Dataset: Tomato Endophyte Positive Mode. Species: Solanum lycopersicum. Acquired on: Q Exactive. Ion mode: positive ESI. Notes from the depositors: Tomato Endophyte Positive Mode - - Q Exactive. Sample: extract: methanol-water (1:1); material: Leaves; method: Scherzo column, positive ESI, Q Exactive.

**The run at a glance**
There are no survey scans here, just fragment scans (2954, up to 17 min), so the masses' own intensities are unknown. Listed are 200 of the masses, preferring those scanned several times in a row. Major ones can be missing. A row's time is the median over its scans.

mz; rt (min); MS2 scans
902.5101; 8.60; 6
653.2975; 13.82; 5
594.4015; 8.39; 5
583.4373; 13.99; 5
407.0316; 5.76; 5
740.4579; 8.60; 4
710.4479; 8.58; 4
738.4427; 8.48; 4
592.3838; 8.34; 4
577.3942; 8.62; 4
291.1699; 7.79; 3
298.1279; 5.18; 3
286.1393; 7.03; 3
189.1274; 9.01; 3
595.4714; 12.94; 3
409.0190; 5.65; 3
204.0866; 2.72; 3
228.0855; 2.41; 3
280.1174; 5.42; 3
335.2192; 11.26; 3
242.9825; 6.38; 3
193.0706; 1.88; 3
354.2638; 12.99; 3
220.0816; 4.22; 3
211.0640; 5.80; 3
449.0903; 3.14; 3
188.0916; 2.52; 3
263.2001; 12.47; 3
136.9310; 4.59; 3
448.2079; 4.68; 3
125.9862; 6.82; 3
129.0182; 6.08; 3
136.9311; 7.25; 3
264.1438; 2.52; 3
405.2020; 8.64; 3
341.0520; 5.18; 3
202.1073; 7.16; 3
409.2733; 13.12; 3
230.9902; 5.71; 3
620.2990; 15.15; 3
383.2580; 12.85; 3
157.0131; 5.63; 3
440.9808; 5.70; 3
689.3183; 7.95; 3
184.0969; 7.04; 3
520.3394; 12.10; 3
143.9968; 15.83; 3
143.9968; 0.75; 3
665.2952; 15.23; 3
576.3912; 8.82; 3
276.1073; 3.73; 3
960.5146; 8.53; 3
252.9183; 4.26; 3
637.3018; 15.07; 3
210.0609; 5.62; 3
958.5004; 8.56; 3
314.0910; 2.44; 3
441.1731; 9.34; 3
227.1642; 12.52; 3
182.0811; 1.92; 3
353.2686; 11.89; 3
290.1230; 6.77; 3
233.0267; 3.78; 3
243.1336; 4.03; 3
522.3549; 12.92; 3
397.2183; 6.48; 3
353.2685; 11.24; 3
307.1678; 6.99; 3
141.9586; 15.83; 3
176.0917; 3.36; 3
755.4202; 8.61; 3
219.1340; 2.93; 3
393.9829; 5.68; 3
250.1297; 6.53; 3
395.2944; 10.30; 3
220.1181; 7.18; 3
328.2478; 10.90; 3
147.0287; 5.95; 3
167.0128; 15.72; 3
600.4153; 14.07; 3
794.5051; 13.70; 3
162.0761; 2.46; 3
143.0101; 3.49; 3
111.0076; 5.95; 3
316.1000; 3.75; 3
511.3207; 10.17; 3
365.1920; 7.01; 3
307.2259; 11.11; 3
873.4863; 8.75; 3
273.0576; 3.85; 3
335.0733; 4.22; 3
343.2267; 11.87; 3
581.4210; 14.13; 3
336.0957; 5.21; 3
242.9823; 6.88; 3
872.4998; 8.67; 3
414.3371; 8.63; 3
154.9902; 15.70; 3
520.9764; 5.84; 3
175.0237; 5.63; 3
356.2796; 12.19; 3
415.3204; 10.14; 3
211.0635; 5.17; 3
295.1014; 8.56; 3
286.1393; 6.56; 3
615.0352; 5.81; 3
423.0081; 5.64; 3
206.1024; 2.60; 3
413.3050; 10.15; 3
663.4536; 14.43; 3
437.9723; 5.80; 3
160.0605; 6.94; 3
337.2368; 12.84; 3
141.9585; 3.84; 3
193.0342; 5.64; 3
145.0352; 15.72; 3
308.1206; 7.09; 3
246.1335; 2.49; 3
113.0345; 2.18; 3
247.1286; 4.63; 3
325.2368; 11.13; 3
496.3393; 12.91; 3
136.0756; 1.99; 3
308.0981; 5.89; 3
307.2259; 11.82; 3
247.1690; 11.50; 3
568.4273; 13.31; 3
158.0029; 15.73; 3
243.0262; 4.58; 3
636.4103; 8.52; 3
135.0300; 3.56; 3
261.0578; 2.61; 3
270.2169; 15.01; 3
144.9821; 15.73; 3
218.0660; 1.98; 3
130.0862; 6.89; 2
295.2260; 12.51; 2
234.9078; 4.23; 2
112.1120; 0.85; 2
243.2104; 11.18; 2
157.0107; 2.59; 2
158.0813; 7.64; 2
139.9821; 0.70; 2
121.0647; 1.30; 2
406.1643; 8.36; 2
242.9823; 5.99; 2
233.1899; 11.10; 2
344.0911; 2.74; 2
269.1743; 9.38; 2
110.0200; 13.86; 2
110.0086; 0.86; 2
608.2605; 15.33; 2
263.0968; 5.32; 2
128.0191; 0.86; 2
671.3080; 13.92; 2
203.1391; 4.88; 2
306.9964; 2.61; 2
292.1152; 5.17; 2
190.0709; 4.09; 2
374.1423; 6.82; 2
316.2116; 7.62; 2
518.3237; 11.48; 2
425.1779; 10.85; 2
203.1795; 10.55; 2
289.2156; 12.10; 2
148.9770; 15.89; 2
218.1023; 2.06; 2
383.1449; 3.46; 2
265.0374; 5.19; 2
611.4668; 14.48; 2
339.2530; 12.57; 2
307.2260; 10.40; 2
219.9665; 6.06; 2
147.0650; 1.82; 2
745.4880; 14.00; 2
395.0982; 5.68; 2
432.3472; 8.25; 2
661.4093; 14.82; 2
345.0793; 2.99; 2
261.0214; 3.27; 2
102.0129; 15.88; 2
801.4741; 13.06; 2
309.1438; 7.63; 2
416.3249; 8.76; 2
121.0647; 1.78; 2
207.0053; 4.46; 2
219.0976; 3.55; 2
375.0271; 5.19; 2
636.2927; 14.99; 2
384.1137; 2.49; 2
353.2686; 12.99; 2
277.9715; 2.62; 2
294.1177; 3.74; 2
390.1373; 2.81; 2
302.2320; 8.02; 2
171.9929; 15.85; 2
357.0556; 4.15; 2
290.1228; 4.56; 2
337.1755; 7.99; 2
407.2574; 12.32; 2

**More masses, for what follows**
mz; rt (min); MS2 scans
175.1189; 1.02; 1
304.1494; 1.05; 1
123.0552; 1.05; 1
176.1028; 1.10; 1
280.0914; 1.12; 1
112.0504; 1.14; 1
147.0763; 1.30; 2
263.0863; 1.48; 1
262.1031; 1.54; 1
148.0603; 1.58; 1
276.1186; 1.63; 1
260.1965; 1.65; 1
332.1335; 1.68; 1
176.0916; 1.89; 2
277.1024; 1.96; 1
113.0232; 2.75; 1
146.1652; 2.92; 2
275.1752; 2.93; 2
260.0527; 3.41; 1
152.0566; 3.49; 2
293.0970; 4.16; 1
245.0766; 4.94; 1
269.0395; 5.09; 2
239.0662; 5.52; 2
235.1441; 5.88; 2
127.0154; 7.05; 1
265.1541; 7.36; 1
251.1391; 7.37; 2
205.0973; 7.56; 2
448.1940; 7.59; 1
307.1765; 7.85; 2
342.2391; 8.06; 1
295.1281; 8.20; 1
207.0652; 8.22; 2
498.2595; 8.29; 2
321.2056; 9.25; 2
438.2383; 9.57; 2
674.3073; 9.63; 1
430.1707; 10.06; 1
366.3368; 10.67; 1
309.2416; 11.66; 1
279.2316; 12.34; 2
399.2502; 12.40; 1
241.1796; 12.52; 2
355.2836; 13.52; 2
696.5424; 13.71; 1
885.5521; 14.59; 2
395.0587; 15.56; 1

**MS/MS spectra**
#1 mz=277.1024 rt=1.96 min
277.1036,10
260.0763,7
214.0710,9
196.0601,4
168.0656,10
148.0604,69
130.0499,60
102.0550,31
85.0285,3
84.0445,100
Putatively .gamma.-Glutamyl-L-glutamic Acid (C10H16N2O7, [M+H]+): NC(CCC(=O)NC(CCC(=O)O)C(=O)O)C(=O)O. Compound class: Organic acids and derivatives > Carboxylic acids and derivatives.
Peak formulas, by exact mass: 84.0445: C4H6NO+; 85.0285: C4H5O2+; 102.0550: C4H8NO2+ (*CCC(N)C(=O)O); 130.0499: C5H8NO3+ (*C(=O)CCC(N)C(=O)O); 148.0604: C5H10NO4+ (*NC(CCC(=O)O)C(=O)O); 168.0656: C8H10NO3+; 196.0601: C9H10NO4+; 214.0710: C9H12NO5+; 260.0763: C10H14NO7+; 277.1036: C10H17N2O7+ (precursor)

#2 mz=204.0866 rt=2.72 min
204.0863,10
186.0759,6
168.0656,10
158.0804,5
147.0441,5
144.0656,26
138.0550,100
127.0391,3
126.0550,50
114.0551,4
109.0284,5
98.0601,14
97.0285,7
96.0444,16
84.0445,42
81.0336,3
[M+H-H2O]+ of N-acetylglucosamine (C8H15NO6); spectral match. CC(=O)NC1C(O)OC(CO)C(O)C1O The isomer N-Acetyl-D-Mannosamine (CC(O)=NC(C=O)C(O)C(O)C(O)CO) fits about as well.
Peak formulas, by exact mass: 81.0336: C5H5O+; 84.0445: C4H6NO+; 96.0444: C5H6NO+; 97.0285: C5H5O2+; 98.0601: C5H8NO+; 109.0284: C6H5O2+; 114.0551: C5H8NO2+; 126.0550: C6H8NO2+; 127.0391: C6H7O3+; 138.0550: C7H8NO2+; 144.0656: C6H10NO3+; 168.0656: C8H10NO3+; 186.0759: C8H12NO4+; 204.0863: C8H14NO5+ (precursor)

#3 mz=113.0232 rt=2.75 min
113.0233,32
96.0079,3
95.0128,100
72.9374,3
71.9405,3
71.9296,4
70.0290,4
Tentatively 2-Furoic acid, O=C(O)c1ccco1 or a related isomer (C5H4O3, [M+H]+). Likely class: Furans.
Candidates for C5H4O3 [M+H]+, with the chance of each: 2-Furoic acid, O=C(O)c1ccco1: 0.42; 3-Furoic acid, O=C(O)c1ccoc1: 0.03; none of these: 0.55
Peak formulas, by exact mass: 95.0128: C5H3O2+; 113.0233: C5H5O3+ (precursor)

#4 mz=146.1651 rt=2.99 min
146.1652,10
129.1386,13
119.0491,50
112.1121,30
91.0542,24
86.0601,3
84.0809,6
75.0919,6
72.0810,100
[M+H]+ of C7H19N3; probably spermidine, NCCCCNCCCN or a near isomer. Likely class: Organonitrogen compounds.
Candidates for C7H19N3 [M+H]+, with the chance of each: spermidine, NCCCCNCCCN: 0.44; none of these: 0.56
Peak formulas, by exact mass: 72.0810: C4H10N+; 75.0919: C3H11N2+; 129.1386: C7H17N2+; 146.1652: C7H20N3+ (precursor)

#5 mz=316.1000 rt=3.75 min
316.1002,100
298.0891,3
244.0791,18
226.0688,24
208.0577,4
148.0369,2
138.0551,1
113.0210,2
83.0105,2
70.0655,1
Putatively N-Acetylmuramic Acid (C11H19NO8, [M+Na]+): CC(=O)NC1C(O)OC(CO)C(O)C1OC(C)C(=O)O.
Peak formulas, by exact mass: 83.0105: C2H4NaO2+; 113.0210: C3H6NaO3+; 138.0551: C7H8NO2+; 148.0369: C6H7NNaO2+; 208.0577: C8H11NNaO4+; 226.0688: C8H13NNaO5+; 244.0791: C8H15NNaO6+; 298.0891: C11H17NNaO7+; 316.1002: C11H19NNaO8+ (precursor)

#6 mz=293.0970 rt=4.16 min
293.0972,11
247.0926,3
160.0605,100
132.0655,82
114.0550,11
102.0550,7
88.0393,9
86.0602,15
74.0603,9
Level 2: EDTA | C10H16N2O8 | [M+H]+ | O=C(O)CN(CCN(CC(=O)O)CC(=O)O)CC(=O)O.
Peak formulas, by exact mass: 74.0603: C3H8NO+; 86.0602: C4H8NO+; 88.0393: C3H6NO2+; 102.0550: C4H8NO2+; 114.0550: C5H8NO2+; 132.0655: C5H10NO3+; 160.0605: C6H10NO4+ (*CCN(CC(=O)O)CC(=O)O); 247.0926: C9H15N2O6+; 293.0972: C10H17N2O8+ (precursor)

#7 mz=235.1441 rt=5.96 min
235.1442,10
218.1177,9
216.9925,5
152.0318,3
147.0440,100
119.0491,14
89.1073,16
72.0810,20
[M+H]+ of C13H18N2O2; probably Coumaroyl putrescin, NCCCCNC(=O)C=Cc1ccc(O)cc1 or a near isomer. Likely class: Cinnamic acids and derivatives.
Candidates for C13H18N2O2 [M+H]+, with the chance of each: Coumaroyl putrescin, NCCCCNC(=O)C=Cc1ccc(O)cc1: 0.45; none of these: 0.55
Peak formulas, by exact mass: 72.0810: C4H10N+; 89.1073: C4H13N2+; 119.0491: C8H7O+; 147.0440: C9H7O2+; 218.1177: C13H16NO2+; 235.1442: C13H19N2O2+ (precursor)

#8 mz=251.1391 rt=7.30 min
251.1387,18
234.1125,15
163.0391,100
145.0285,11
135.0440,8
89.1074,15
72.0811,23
[M+H]+ of Caffeoyl putrescin (C13H18N2O3); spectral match. NCCCCNC(=O)C=Cc1ccc(O)c(O)c1.
Peak formulas, by exact mass: 72.0811: C4H10N+ (*CCCCN); 89.1074: C4H13N2+ (*NCCCCN); 135.0440: C8H7O2+ (*C=Cc1ccc(O)c(O)c1); 163.0391: C9H7O3+ caffeoyl acylium; 234.1125: C13H16NO3+; 251.1387: C13H19N2O3+ (precursor)

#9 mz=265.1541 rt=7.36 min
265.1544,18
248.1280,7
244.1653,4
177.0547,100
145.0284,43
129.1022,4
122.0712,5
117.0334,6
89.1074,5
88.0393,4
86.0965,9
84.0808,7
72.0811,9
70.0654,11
Level 3: C14H20N2O3 | [M+H]+ | Feruloylputrescine or isomer | NCCCCNC(=O)C=Cc1ccc(O)c(OC)c1.
Peak formulas, by exact mass: 72.0811: C4H10N+; 89.1074: C4H13N2+; 117.0334: C8H5O+; 145.0284: C9H5O2+; 177.0547: C10H9O3+; 248.1280: C14H18NO3+; 265.1544: C14H21N2O3+ (precursor)

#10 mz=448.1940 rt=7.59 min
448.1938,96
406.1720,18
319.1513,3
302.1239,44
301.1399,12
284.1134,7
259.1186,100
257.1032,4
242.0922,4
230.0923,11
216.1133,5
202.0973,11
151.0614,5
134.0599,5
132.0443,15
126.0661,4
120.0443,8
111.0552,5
Tentatively NC1=NC2NCC(CNc3ccc(C(=O)NC(CCC(=O)O)C(=O)O)cc3)NC2C(=O)N1 (C19H25N7O6, [M+H]+).
Candidates for C19H25N7O6 [M+H]+, with the chance of each: NC1=NC2NCC(CNc3ccc(C(=O)NC(CCC(=O)O)C(=O)O)cc3)NC2C(=O)N1: 0.60; none of these: 0.40
Peak formulas, by exact mass: 111.0552: C5H7N2O+; 120.0443: C7H6NO+; 132.0443: C8H6NO+; 134.0599: C8H8NO+; 151.0614: C6H7N4O+; 202.0973: C11H12N3O+; 216.1133: C12H14N3O+; 230.0923: C12H12N3O2+; 302.1239: C14H16N5O3+; 406.1720: C18H24N5O6+; 448.1938: C19H26N7O6+ (precursor)

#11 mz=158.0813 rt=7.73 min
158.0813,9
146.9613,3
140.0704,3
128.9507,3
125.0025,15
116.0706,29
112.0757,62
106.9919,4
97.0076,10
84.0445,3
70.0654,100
[M+H]+ of C7H11NO3, probably N-acetylproline, CC(=O)N1CCCC1C(=O)O. Likely class: Carboxylic acids and derivatives.
Candidates for C7H11NO3 [M+H]+, with the chance of each: N-acetylproline, CC(=O)N1CCCC1C(=O)O: 0.78; 2-acetamidopent-4-enoic acid, C=CCC(NC(C)=O)C(=O)O: 0.03; none of these: 0.19
Peak formulas, by exact mass: 70.0654: C4H8N+ pyrrolinium (proline/pyrrolidine immonium); 112.0757: C6H10NO+; 116.0706: C5H10NO2+; 158.0813: C7H12NO3+ (precursor)

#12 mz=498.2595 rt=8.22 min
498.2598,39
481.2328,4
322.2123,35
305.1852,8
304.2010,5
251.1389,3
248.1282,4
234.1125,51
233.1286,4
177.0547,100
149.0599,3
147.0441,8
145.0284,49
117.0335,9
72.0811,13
Formula C27H35N3O6, ion [M+H]+. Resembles Di-feruloyl-spermidine (c1c(C=CC(=O)NCCCCNCCCNC(=O)C=Cc2ccc(O)c(OC)c2)ccc(O)c1OC) but not peak for peak; possibly an isomer. Class: Phenols.
Peak formulas, by exact mass: 145.0284: C9H5O2+; 177.0547: C10H9O3+; 234.1125: C13H16NO3+; 305.1852: C17H25N2O3+; 322.2123: C17H28N3O3+; 498.2598: C27H36N3O6+ (precursor)

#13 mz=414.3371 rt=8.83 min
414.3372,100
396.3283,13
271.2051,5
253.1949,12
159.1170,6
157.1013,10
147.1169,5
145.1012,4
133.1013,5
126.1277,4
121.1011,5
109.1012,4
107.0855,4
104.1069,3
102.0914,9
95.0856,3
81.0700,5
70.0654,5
Tentatively Solasodine, CC1CCC2(NC1)OC1CC3C4CC=C5CC(O)CCC5(C)C4CCC3(C)C1C2C (C27H43NO2, [M+H]+).
Candidates for C27H43NO2 [M+H]+, with the chance of each: Solasodine, CC1CCC2(NC1)OC1CC3C4CC=C5CC(O)CCC5(C)C4CCC3(C)C1C2C: 0.59; CC1=C(CCC(C)CN)OC2CC3C4CC=C5CC(O)CCC5(C)C4CCC3(C)C12: 0.05; CC1CCC2(NC1)OC1CC3C4CCC5CCC=C(O)C5(C)C4CCC3(C)C1C2C: 0.04; none of these: 0.32
Peak formulas, by exact mass: 70.0654: C4H8N+; 81.0700: C6H9+; 95.0856: C7H11+; 102.0914: C5H12NO+; 104.1069: C5H14NO+; 107.0855: C8H11+; 109.1012: C8H13+; 121.1011: C9H13+; 126.1277: C8H16N+; 133.1013: C10H13+; 145.1012: C11H13+; 147.1169: C11H15+; 157.1013: C12H13+; 159.1170: C12H15+; 253.1949: C19H25+; 271.2051: C19H27O+; 414.3372: C27H44NO2+ (precursor)

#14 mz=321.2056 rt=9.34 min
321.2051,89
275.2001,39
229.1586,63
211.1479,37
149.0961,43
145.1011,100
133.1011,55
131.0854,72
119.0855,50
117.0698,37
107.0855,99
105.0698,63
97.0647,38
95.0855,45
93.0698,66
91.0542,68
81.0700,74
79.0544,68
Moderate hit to 3-HYDROXY-4-(SUCCIN-2-YL)-CARYOLANE delta-LACTONE, C1(C(=O)O)CC(=O)OC23CC(C)(CCC4C2CC4(C)C)CCC13; C19H28O4 as [M+H]+. The formula is firmer than the structure. Class: Lactones.
Peak formulas, by exact mass: 79.0544: C6H7+; 81.0700: C6H9+; 91.0542: C7H7+; 93.0698: C7H9+; 95.0855: C7H11+; 105.0698: C8H9+; 107.0855: C8H11+; 117.0698: C9H9+; 119.0855: C9H11+; 131.0854: C10H11+; 133.1011: C10H13+; 145.1011: C11H13+; 321.2051: C19H29O4+ (precursor)

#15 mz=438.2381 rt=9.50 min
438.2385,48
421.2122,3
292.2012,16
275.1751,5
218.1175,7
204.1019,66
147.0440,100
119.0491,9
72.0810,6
Tentative: Dicoumaroyl Spermidine (C25H31N3O4, [M+H]+), O=C(C=Cc1ccc(O)cc1)NCCCCNCCCNC(=O)C=Cc1ccc(O)cc1, or a close isomer.
Peak formulas, by exact mass: 72.0810: C4H10N+; 119.0491: C8H7O+; 147.0440: C9H7O2+; 204.1019: C12H14NO2+; 275.1751: C16H23N2O2+; 292.2012: C16H26N3O2+; 421.2122: C25H29N2O4+; 438.2385: C25H32N3O4+ (precursor)

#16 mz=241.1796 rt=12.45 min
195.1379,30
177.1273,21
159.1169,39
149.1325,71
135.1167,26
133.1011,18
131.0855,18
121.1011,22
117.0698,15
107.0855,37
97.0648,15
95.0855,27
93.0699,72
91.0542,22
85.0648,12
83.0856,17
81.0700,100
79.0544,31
Tentatively the lipid FA 12:2;O ethyl ester (C14H24O3, [M+H]+).
Peak formulas, by exact mass: 79.0544: C6H7+; 81.0700: C6H9+; 83.0856: C6H11+; 85.0648: C5H9O+; 91.0542: C7H7+; 93.0699: C7H9+; 95.0855: C7H11+; 97.0648: C6H9O+; 107.0855: C8H11+; 117.0698: C9H9+; 121.1011: C9H13+; 131.0855: C10H11+; 135.1167: C10H15+; 149.1325: C11H17+; 159.1169: C12H15+; 177.1273: C12H17O+; 195.1379: C12H19O2+

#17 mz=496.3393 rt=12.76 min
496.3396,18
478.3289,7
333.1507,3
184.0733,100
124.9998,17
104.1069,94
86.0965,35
Fragments are those of a lysophosphatidylcholine. Mass fits LPC 16:0, C24H50NO7P, as [M+H]+.
Peak formulas, by exact mass: 86.0965: C5H12N+; 104.1069: C5H14NO+; 124.9998: C2H6O4P+; 184.0733: C5H15NO4P+; 478.3289: C24H49NO6P+; 496.3396: C24H51NO7P+ (precursor)

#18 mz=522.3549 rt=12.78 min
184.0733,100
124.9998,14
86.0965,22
[M+H]+ of LPC 18:1, C26H52NO7P (rule-based lipid annotation). The chain is known only by its carbons and double bonds.
Peak formulas, by exact mass: 86.0965: C5H12N+; 124.9998: C2H6O4P+; 184.0733: C5H15NO4P+

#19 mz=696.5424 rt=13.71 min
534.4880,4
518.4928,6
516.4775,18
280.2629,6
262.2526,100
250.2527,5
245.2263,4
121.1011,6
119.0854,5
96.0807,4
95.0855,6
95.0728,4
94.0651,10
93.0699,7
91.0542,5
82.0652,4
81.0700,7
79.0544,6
Tentatively the lipid HexCer 34:3;O2 (C40H73NO8, [M+H]+).
Peak formulas, by exact mass: 79.0544: C6H7+; 81.0700: C6H9+; 91.0542: C7H7+; 93.0699: C7H9+; 94.0651: C6H8N+; 95.0855: C7H11+; 96.0807: C6H10N+; 119.0854: C9H11+; 121.1011: C9H13+; 245.2263: C18H29+; 250.2527: C17H32N+; 262.2526: C18H32N+; 280.2629: C18H34NO+; 516.4775: C34H62NO2+; 518.4928: C34H64NO2+; 534.4880: C34H64NO3+

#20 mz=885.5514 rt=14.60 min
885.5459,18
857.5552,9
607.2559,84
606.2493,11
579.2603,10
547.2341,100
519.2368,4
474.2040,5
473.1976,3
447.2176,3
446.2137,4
Tentatively Pheophytin-b, C=Cc1c(C)c2cc3nc(c4c5[nH]c(cc6nc(cc1[nH]2)C(C=O)=C6CC)c(C)c5C(=O)C4C(=O)OC)C(CCC(=O)OCC=C(C)CCCC(C)CCCC(C)CCCC(C)C)C3C or a related isomer (C55H72N4O6, [M+H]+). Likely class: Tetrapyrroles and derivatives.
Peak formulas, by exact mass: 547.2341: C33H31N4O4+; 579.2603: C34H35N4O5+; 606.2493: C35H34N4O6+•; 607.2559: C35H35N4O6+; 857.5552: C54H73N4O5+; 885.5459: C55H73N4O6+ (precursor)

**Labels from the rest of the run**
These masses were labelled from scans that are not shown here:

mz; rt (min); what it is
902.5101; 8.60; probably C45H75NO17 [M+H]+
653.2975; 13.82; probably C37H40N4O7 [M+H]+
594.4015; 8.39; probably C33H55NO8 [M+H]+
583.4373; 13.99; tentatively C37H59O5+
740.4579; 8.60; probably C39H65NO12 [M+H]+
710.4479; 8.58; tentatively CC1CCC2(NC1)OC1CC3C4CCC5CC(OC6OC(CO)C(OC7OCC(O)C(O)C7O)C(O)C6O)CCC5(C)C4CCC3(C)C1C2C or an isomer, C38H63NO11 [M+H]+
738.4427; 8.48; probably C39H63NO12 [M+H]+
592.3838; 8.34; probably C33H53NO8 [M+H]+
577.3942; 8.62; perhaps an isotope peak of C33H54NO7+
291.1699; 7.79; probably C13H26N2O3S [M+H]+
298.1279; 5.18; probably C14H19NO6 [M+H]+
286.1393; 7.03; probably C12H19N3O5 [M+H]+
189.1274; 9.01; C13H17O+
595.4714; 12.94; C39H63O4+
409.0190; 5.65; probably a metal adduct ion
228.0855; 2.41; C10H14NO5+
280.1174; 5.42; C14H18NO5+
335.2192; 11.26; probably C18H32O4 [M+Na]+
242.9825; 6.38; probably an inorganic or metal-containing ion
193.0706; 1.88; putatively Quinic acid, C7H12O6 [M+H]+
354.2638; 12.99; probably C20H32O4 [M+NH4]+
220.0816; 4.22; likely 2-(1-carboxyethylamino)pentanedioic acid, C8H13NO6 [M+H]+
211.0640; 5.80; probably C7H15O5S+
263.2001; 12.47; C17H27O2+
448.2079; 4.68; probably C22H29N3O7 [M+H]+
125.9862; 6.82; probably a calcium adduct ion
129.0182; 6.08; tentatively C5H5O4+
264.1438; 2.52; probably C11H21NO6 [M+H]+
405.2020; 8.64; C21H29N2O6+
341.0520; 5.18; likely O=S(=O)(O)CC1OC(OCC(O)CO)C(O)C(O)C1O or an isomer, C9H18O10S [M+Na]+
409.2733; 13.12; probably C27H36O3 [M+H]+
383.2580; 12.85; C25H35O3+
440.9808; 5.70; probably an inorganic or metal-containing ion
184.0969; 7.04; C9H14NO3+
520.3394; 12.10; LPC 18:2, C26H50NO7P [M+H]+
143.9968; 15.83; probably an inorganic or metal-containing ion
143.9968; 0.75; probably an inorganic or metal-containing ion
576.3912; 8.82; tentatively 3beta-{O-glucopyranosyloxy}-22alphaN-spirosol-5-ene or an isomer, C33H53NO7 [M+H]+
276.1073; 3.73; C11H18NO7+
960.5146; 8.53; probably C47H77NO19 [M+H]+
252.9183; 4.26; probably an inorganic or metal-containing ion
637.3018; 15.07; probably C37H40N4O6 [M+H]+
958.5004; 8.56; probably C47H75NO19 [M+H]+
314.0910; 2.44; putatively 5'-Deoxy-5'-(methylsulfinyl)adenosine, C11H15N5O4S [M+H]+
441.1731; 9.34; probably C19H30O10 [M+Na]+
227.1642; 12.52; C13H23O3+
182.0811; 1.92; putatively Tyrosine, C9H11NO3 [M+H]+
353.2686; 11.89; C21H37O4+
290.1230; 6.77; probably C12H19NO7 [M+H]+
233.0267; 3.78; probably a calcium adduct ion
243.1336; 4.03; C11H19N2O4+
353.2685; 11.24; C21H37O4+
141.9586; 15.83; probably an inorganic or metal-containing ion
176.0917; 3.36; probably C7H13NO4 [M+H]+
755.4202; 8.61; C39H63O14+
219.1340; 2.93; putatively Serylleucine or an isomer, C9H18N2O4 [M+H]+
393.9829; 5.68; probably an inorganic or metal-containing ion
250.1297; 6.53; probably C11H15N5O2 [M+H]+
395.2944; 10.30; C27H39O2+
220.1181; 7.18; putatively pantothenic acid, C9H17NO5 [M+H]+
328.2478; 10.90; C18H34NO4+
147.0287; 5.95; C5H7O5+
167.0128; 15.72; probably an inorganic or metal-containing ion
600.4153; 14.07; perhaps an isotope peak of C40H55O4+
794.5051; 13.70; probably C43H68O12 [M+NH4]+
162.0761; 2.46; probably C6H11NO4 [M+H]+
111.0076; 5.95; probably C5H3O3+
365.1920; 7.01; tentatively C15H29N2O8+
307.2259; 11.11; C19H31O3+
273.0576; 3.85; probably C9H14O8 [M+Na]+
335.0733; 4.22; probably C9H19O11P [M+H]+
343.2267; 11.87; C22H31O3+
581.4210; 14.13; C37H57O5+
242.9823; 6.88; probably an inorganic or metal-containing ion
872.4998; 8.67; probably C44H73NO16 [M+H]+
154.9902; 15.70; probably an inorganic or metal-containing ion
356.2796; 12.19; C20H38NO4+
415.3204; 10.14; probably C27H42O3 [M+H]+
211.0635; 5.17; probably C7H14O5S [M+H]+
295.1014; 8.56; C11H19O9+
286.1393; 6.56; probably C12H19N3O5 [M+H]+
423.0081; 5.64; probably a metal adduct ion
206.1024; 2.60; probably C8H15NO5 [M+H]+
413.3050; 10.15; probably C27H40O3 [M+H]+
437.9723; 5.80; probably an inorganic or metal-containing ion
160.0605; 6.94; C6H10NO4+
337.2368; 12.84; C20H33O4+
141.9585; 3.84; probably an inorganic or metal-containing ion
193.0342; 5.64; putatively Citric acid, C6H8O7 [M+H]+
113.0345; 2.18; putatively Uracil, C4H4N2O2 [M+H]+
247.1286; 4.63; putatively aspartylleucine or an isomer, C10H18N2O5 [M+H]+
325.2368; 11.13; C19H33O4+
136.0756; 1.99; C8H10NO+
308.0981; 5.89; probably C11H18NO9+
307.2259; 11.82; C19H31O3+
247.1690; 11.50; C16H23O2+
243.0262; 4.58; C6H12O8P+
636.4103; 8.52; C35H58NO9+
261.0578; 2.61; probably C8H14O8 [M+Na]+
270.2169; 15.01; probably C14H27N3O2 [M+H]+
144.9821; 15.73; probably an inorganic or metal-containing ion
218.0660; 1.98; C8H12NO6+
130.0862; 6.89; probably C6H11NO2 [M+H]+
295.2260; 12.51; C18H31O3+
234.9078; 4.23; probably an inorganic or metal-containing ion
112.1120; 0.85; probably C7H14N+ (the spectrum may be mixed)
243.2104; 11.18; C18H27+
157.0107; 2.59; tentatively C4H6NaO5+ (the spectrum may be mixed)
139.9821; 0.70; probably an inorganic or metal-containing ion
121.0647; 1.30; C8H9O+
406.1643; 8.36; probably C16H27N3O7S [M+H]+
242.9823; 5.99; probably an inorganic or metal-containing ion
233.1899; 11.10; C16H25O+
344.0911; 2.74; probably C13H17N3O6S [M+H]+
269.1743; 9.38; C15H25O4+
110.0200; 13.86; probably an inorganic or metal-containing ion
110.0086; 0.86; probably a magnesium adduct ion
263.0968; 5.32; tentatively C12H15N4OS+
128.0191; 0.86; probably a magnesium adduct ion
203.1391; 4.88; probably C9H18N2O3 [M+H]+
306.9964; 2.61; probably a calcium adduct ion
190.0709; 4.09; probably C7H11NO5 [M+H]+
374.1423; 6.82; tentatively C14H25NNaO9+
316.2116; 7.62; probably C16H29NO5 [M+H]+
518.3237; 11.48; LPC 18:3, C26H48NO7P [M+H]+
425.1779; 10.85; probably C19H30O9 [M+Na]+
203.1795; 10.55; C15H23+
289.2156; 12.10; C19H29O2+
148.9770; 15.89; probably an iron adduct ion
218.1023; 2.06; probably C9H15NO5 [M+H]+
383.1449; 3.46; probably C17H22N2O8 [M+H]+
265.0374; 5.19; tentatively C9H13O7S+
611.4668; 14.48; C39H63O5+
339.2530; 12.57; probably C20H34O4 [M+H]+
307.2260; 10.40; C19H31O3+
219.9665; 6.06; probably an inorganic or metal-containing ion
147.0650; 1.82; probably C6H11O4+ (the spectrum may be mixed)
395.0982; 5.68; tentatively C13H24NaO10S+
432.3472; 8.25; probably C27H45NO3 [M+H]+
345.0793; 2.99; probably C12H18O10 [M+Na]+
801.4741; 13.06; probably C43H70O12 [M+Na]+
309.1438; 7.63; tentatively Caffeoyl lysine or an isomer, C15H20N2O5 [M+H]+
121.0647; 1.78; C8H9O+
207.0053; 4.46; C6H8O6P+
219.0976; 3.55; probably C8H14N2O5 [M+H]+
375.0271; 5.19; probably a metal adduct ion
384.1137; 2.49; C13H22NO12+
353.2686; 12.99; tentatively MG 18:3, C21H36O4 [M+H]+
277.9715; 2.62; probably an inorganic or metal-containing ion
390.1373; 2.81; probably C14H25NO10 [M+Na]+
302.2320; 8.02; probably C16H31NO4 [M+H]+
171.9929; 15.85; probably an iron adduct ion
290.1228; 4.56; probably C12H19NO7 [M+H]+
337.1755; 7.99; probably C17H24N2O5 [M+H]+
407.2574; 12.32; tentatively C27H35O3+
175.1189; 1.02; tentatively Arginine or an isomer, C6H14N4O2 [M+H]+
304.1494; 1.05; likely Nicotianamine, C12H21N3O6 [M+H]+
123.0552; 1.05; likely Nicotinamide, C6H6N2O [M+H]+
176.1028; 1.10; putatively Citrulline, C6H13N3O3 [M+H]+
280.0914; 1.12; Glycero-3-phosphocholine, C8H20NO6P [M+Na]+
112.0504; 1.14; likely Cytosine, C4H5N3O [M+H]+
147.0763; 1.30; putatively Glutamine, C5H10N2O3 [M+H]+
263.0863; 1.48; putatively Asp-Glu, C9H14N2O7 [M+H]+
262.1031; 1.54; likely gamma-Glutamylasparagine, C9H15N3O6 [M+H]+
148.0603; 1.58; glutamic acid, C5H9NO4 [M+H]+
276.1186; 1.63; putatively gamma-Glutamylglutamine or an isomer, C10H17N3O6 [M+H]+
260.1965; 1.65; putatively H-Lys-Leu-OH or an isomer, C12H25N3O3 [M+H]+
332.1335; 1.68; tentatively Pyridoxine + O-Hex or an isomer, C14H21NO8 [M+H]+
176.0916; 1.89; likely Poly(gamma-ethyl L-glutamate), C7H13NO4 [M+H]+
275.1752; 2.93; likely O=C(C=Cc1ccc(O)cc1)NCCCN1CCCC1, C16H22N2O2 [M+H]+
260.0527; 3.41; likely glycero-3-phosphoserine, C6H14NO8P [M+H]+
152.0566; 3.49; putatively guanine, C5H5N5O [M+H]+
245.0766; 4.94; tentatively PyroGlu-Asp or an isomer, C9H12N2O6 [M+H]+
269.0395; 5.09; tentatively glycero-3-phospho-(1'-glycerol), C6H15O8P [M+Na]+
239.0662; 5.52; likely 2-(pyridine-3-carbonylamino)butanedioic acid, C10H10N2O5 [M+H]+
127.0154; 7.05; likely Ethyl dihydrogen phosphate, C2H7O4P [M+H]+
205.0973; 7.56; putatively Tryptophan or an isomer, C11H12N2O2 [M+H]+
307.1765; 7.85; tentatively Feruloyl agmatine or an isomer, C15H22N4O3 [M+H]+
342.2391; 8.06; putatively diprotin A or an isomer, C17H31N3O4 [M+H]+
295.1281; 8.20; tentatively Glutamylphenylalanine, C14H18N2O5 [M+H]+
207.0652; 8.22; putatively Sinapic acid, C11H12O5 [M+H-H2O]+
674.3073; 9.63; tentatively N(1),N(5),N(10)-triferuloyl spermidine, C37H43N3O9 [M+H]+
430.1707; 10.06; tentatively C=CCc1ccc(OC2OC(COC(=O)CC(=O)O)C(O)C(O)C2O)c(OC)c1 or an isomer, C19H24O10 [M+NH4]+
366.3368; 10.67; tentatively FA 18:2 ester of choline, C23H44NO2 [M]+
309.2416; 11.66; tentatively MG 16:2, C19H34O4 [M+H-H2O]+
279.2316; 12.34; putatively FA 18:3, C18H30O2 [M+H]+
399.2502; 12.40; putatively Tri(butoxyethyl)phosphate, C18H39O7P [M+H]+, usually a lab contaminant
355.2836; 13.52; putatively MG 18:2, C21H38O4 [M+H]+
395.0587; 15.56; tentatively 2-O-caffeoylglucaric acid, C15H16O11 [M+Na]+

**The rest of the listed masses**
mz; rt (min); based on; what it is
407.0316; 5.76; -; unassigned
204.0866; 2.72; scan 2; putatively N-acetylglucosamine or an isomer, C8H15NO6 [M+H-H2O]+
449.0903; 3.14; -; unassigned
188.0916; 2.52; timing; probably [M+H-H2O]+ of the molecule that gives 206.1024 (C8H15NO5)
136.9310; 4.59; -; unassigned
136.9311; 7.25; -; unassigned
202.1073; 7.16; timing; probably [M+H-H2O]+ of the molecule that gives 220.1181 (putatively pantothenic acid)
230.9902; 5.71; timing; probably [M+K]+ of the molecule that gives 193.0342 (putatively Citric acid)
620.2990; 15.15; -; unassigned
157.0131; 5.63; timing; probably [M+H-2H2O]+ of the molecule that gives 193.0342 (putatively Citric acid)
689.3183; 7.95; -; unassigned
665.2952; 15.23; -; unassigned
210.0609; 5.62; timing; probably [M+NH4]+ of the molecule that gives 193.0342 (putatively Citric acid)
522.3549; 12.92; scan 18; LPC 18:1, C26H52NO7P [M+H]+
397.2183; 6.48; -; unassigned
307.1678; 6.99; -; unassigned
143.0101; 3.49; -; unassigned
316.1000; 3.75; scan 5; putatively N-Acetylmuramic Acid, C11H19NO8 [M+Na]+
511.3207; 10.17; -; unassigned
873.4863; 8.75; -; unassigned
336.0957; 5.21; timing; probably [M+NH4]+ of the molecule that gives 341.0520 (likely O=S(=O)(O)CC1OC(OCC(O)CO)C(O)C(O)C1O or an isomer)
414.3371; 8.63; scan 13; tentatively Solasodine, C27H43NO2 [M+H]+
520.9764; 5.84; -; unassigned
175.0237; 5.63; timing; probably [M+H-H2O]+ of the molecule that gives 193.0342 (putatively Citric acid)
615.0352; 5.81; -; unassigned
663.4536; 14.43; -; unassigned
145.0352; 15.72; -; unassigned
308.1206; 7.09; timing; probably [M+Na]+ of the molecule that gives 286.1393 (C12H19N3O5)
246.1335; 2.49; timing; probably [M+H-H2O]+ of the molecule that gives 264.1438 (C11H21NO6)
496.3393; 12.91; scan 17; LPC 16:0, C24H50NO7P [M+H]+
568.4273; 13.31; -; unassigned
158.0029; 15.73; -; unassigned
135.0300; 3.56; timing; probably [M+H-NH3]+ of the molecule that gives 152.0566 (putatively guanine)
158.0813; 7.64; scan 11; likely N-acetylproline, C7H11NO3 [M+H]+
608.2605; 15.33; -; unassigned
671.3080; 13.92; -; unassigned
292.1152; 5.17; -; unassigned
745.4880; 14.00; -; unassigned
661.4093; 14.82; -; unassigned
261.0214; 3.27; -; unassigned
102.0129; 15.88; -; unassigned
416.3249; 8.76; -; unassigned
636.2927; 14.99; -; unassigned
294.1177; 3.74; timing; probably [M+H]+ of the molecule that gives 316.1000 (putatively N-Acetylmuramic Acid)
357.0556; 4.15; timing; probably [M+Na]+ of the molecule that gives 335.0733 (C9H19O11P)
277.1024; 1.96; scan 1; putatively .gamma.-Glutamyl-L-glutamic Acid, C10H16N2O7 [M+H]+
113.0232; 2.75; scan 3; tentatively 2-Furoic acid or an isomer, C5H4O3 [M+H]+
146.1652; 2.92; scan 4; likely spermidine or an isomer, C7H19N3 [M+H]+
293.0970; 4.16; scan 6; putatively EDTA, C10H16N2O8 [M+H]+, usually a lab contaminant
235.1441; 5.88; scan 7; likely Coumaroyl putrescin or an isomer, C13H18N2O2 [M+H]+
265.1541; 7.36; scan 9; tentatively Feruloylputrescine or an isomer, C14H20N2O3 [M+H]+
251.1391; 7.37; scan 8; putatively Caffeoyl putrescin, C13H18N2O3 [M+H]+
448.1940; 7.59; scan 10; tentatively NC1=NC2NCC(CNc3ccc(C(=O)NC(CCC(=O)O)C(=O)O)cc3)NC2C(=O)N1, C19H25N7O6 [M+H]+
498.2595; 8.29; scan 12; tentatively Di-feruloyl-spermidine or an isomer, C27H35N3O6 [M+H]+
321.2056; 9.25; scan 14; tentatively 3-HYDROXY-4-(SUCCIN-2-YL)-CARYOLANE delta-LACTONE or an isomer, C19H28O4 [M+H]+
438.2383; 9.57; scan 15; tentatively Dicoumaroyl Spermidine or an isomer, C25H31N3O4 [M+H]+
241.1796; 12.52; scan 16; tentatively FA 12:2;O ethyl ester, C14H24O3 [M+H]+
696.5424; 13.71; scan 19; tentatively HexCer 34:3;O2, C40H73NO8 [M+H]+
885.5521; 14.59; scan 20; tentatively Pheophytin-b or an isomer, C55H72N4O6 [M+H]+

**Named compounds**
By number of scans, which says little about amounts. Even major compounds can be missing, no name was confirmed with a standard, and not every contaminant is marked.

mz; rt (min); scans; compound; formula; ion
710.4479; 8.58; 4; tentatively CC1CCC2(NC1)OC1CC3C4CCC5CC(OC6OC(CO)C(OC7OCC(O)C(O)C7O)C(O)C6O)CCC5(C)C4CCC3(C)C1C2C or an isomer; C38H63NO11; [M+H]+
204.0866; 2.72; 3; putatively N-acetylglucosamine or an isomer; C8H15NO6; [M+H-H2O]+
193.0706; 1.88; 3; putatively Quinic acid; C7H12O6; [M+H]+
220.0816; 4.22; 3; likely 2-(1-carboxyethylamino)pentanedioic acid; C8H13NO6; [M+H]+
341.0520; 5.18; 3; likely O=S(=O)(O)CC1OC(OCC(O)CO)C(O)C(O)C1O or an isomer; C9H18O10S; [M+Na]+
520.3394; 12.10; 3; LPC 18:2; C26H50NO7P; [M+H]+
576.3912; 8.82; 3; tentatively 3beta-{O-glucopyranosyloxy}-22alphaN-spirosol-5-ene or an isomer; C33H53NO7; [M+H]+
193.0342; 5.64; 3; putatively Citric acid; C6H8O7; [M+H]+
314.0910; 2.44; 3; putatively 5'-Deoxy-5'-(methylsulfinyl)adenosine; C11H15N5O4S; [M+H]+
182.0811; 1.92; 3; putatively Tyrosine; C9H11NO3; [M+H]+
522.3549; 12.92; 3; LPC 18:1; C26H52NO7P; [M+H]+
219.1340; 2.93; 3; putatively Serylleucine or an isomer; C9H18N2O4; [M+H]+
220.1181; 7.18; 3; putatively pantothenic acid; C9H17NO5; [M+H]+
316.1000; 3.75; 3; putatively N-Acetylmuramic Acid; C11H19NO8; [M+Na]+
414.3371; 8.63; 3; tentatively Solasodine; C27H43NO2; [M+H]+
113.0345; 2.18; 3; putatively Uracil; C4H4N2O2; [M+H]+
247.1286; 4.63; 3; putatively aspartylleucine or an isomer; C10H18N2O5; [M+H]+
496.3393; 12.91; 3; LPC 16:0; C24H50NO7P; [M+H]+
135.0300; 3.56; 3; putatively guanine; C5H5N5O; probably [M+H-NH3]+
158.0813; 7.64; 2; likely N-acetylproline; C7H11NO3; [M+H]+
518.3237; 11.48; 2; LPC 18:3; C26H48NO7P; [M+H]+
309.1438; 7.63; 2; tentatively Caffeoyl lysine or an isomer; C15H20N2O5; [M+H]+
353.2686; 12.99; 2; tentatively MG 18:3; C21H36O4; [M+H]+
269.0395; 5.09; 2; tentatively glycero-3-phospho-(1'-glycerol); C6H15O8P; [M+Na]+
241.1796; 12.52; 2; tentatively FA 12:2;O ethyl ester; C14H24O3; [M+H]+
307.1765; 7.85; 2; tentatively Feruloyl agmatine or an isomer; C15H22N4O3; [M+H]+
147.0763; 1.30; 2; putatively Glutamine; C5H10N2O3; [M+H]+
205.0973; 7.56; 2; putatively Tryptophan or an isomer; C11H12N2O2; [M+H]+
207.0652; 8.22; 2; putatively Sinapic acid; C11H12O5; [M+H-H2O]+
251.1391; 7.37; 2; putatively Caffeoyl putrescin; C13H18N2O3; [M+H]+
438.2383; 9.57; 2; tentatively Dicoumaroyl Spermidine or an isomer; C25H31N3O4; [M+H]+
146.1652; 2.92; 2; likely spermidine or an isomer; C7H19N3; [M+H]+
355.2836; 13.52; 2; putatively MG 18:2; C21H38O4; [M+H]+
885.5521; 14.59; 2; tentatively Pheophytin-b or an isomer; C55H72N4O6; [M+H]+
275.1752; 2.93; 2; likely O=C(C=Cc1ccc(O)cc1)NCCCN1CCCC1; C16H22N2O2; [M+H]+
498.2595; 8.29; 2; tentatively Di-feruloyl-spermidine or an isomer; C27H35N3O6; [M+H]+
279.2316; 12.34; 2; putatively FA 18:3; C18H30O2; [M+H]+
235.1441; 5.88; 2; likely Coumaroyl putrescin or an isomer; C13H18N2O2; [M+H]+
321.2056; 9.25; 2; tentatively 3-HYDROXY-4-(SUCCIN-2-YL)-CARYOLANE delta-LACTONE or an isomer; C19H28O4; [M+H]+
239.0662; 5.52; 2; likely 2-(pyridine-3-carbonylamino)butanedioic acid; C10H10N2O5; [M+H]+
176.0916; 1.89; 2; likely Poly(gamma-ethyl L-glutamate); C7H13NO4; [M+H]+
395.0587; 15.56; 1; tentatively 2-O-caffeoylglucaric acid; C15H16O11; [M+Na]+
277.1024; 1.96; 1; putatively .gamma.-Glutamyl-L-glutamic Acid; C10H16N2O7; [M+H]+
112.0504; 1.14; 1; likely Cytosine; C4H5N3O; [M+H]+
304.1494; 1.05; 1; likely Nicotianamine; C12H21N3O6; [M+H]+
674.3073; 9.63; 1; tentatively N(1),N(5),N(10)-triferuloyl spermidine; C37H43N3O9; [M+H]+
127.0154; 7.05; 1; likely Ethyl dihydrogen phosphate; C2H7O4P; [M+H]+
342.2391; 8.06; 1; putatively diprotin A or an isomer; C17H31N3O4; [M+H]+
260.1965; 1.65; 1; putatively H-Lys-Leu-OH or an isomer; C12H25N3O3; [M+H]+
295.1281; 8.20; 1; tentatively Glutamylphenylalanine; C14H18N2O5; [M+H]+
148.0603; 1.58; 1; glutamic acid; C5H9NO4; [M+H]+
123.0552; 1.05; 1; likely Nicotinamide; C6H6N2O; [M+H]+
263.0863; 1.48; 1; putatively Asp-Glu; C9H14N2O7; [M+H]+
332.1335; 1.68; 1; tentatively Pyridoxine + O-Hex or an isomer; C14H21NO8; [M+H]+
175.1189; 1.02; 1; tentatively Arginine or an isomer; C6H14N4O2; [M+H]+
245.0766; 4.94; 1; tentatively PyroGlu-Asp or an isomer; C9H12N2O6; [M+H]+
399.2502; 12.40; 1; putatively Tri(butoxyethyl)phosphate, usually a lab contaminant; C18H39O7P; [M+H]+
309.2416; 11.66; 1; tentatively MG 16:2; C19H34O4; [M+H-H2O]+
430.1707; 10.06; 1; tentatively C=CCc1ccc(OC2OC(COC(=O)CC(=O)O)C(O)C(O)C2O)c(OC)c1 or an isomer; C19H24O10; [M+NH4]+
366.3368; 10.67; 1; tentatively FA 18:2 ester of choline; C23H44NO2; [M]+
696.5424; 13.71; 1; tentatively HexCer 34:3;O2; C40H73NO8; [M+H]+
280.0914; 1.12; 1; Glycero-3-phosphocholine; C8H20NO6P; [M+Na]+
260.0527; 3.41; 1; likely glycero-3-phosphoserine; C6H14NO8P; [M+H]+
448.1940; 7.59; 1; tentatively NC1=NC2NCC(CNc3ccc(C(=O)NC(CCC(=O)O)C(=O)O)cc3)NC2C(=O)N1; C19H25N7O6; [M+H]+
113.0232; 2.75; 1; tentatively 2-Furoic acid or an isomer; C5H4O3; [M+H]+
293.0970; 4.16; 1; putatively EDTA, usually a lab contaminant; C10H16N2O8; [M+H]+
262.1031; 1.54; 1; likely gamma-Glutamylasparagine; C9H15N3O6; [M+H]+
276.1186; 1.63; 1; putatively gamma-Glutamylglutamine or an isomer; C10H17N3O6; [M+H]+
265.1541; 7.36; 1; tentatively Feruloylputrescine or an isomer; C14H20N2O3; [M+H]+
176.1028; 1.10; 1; putatively Citrulline; C6H13N3O3; [M+H]+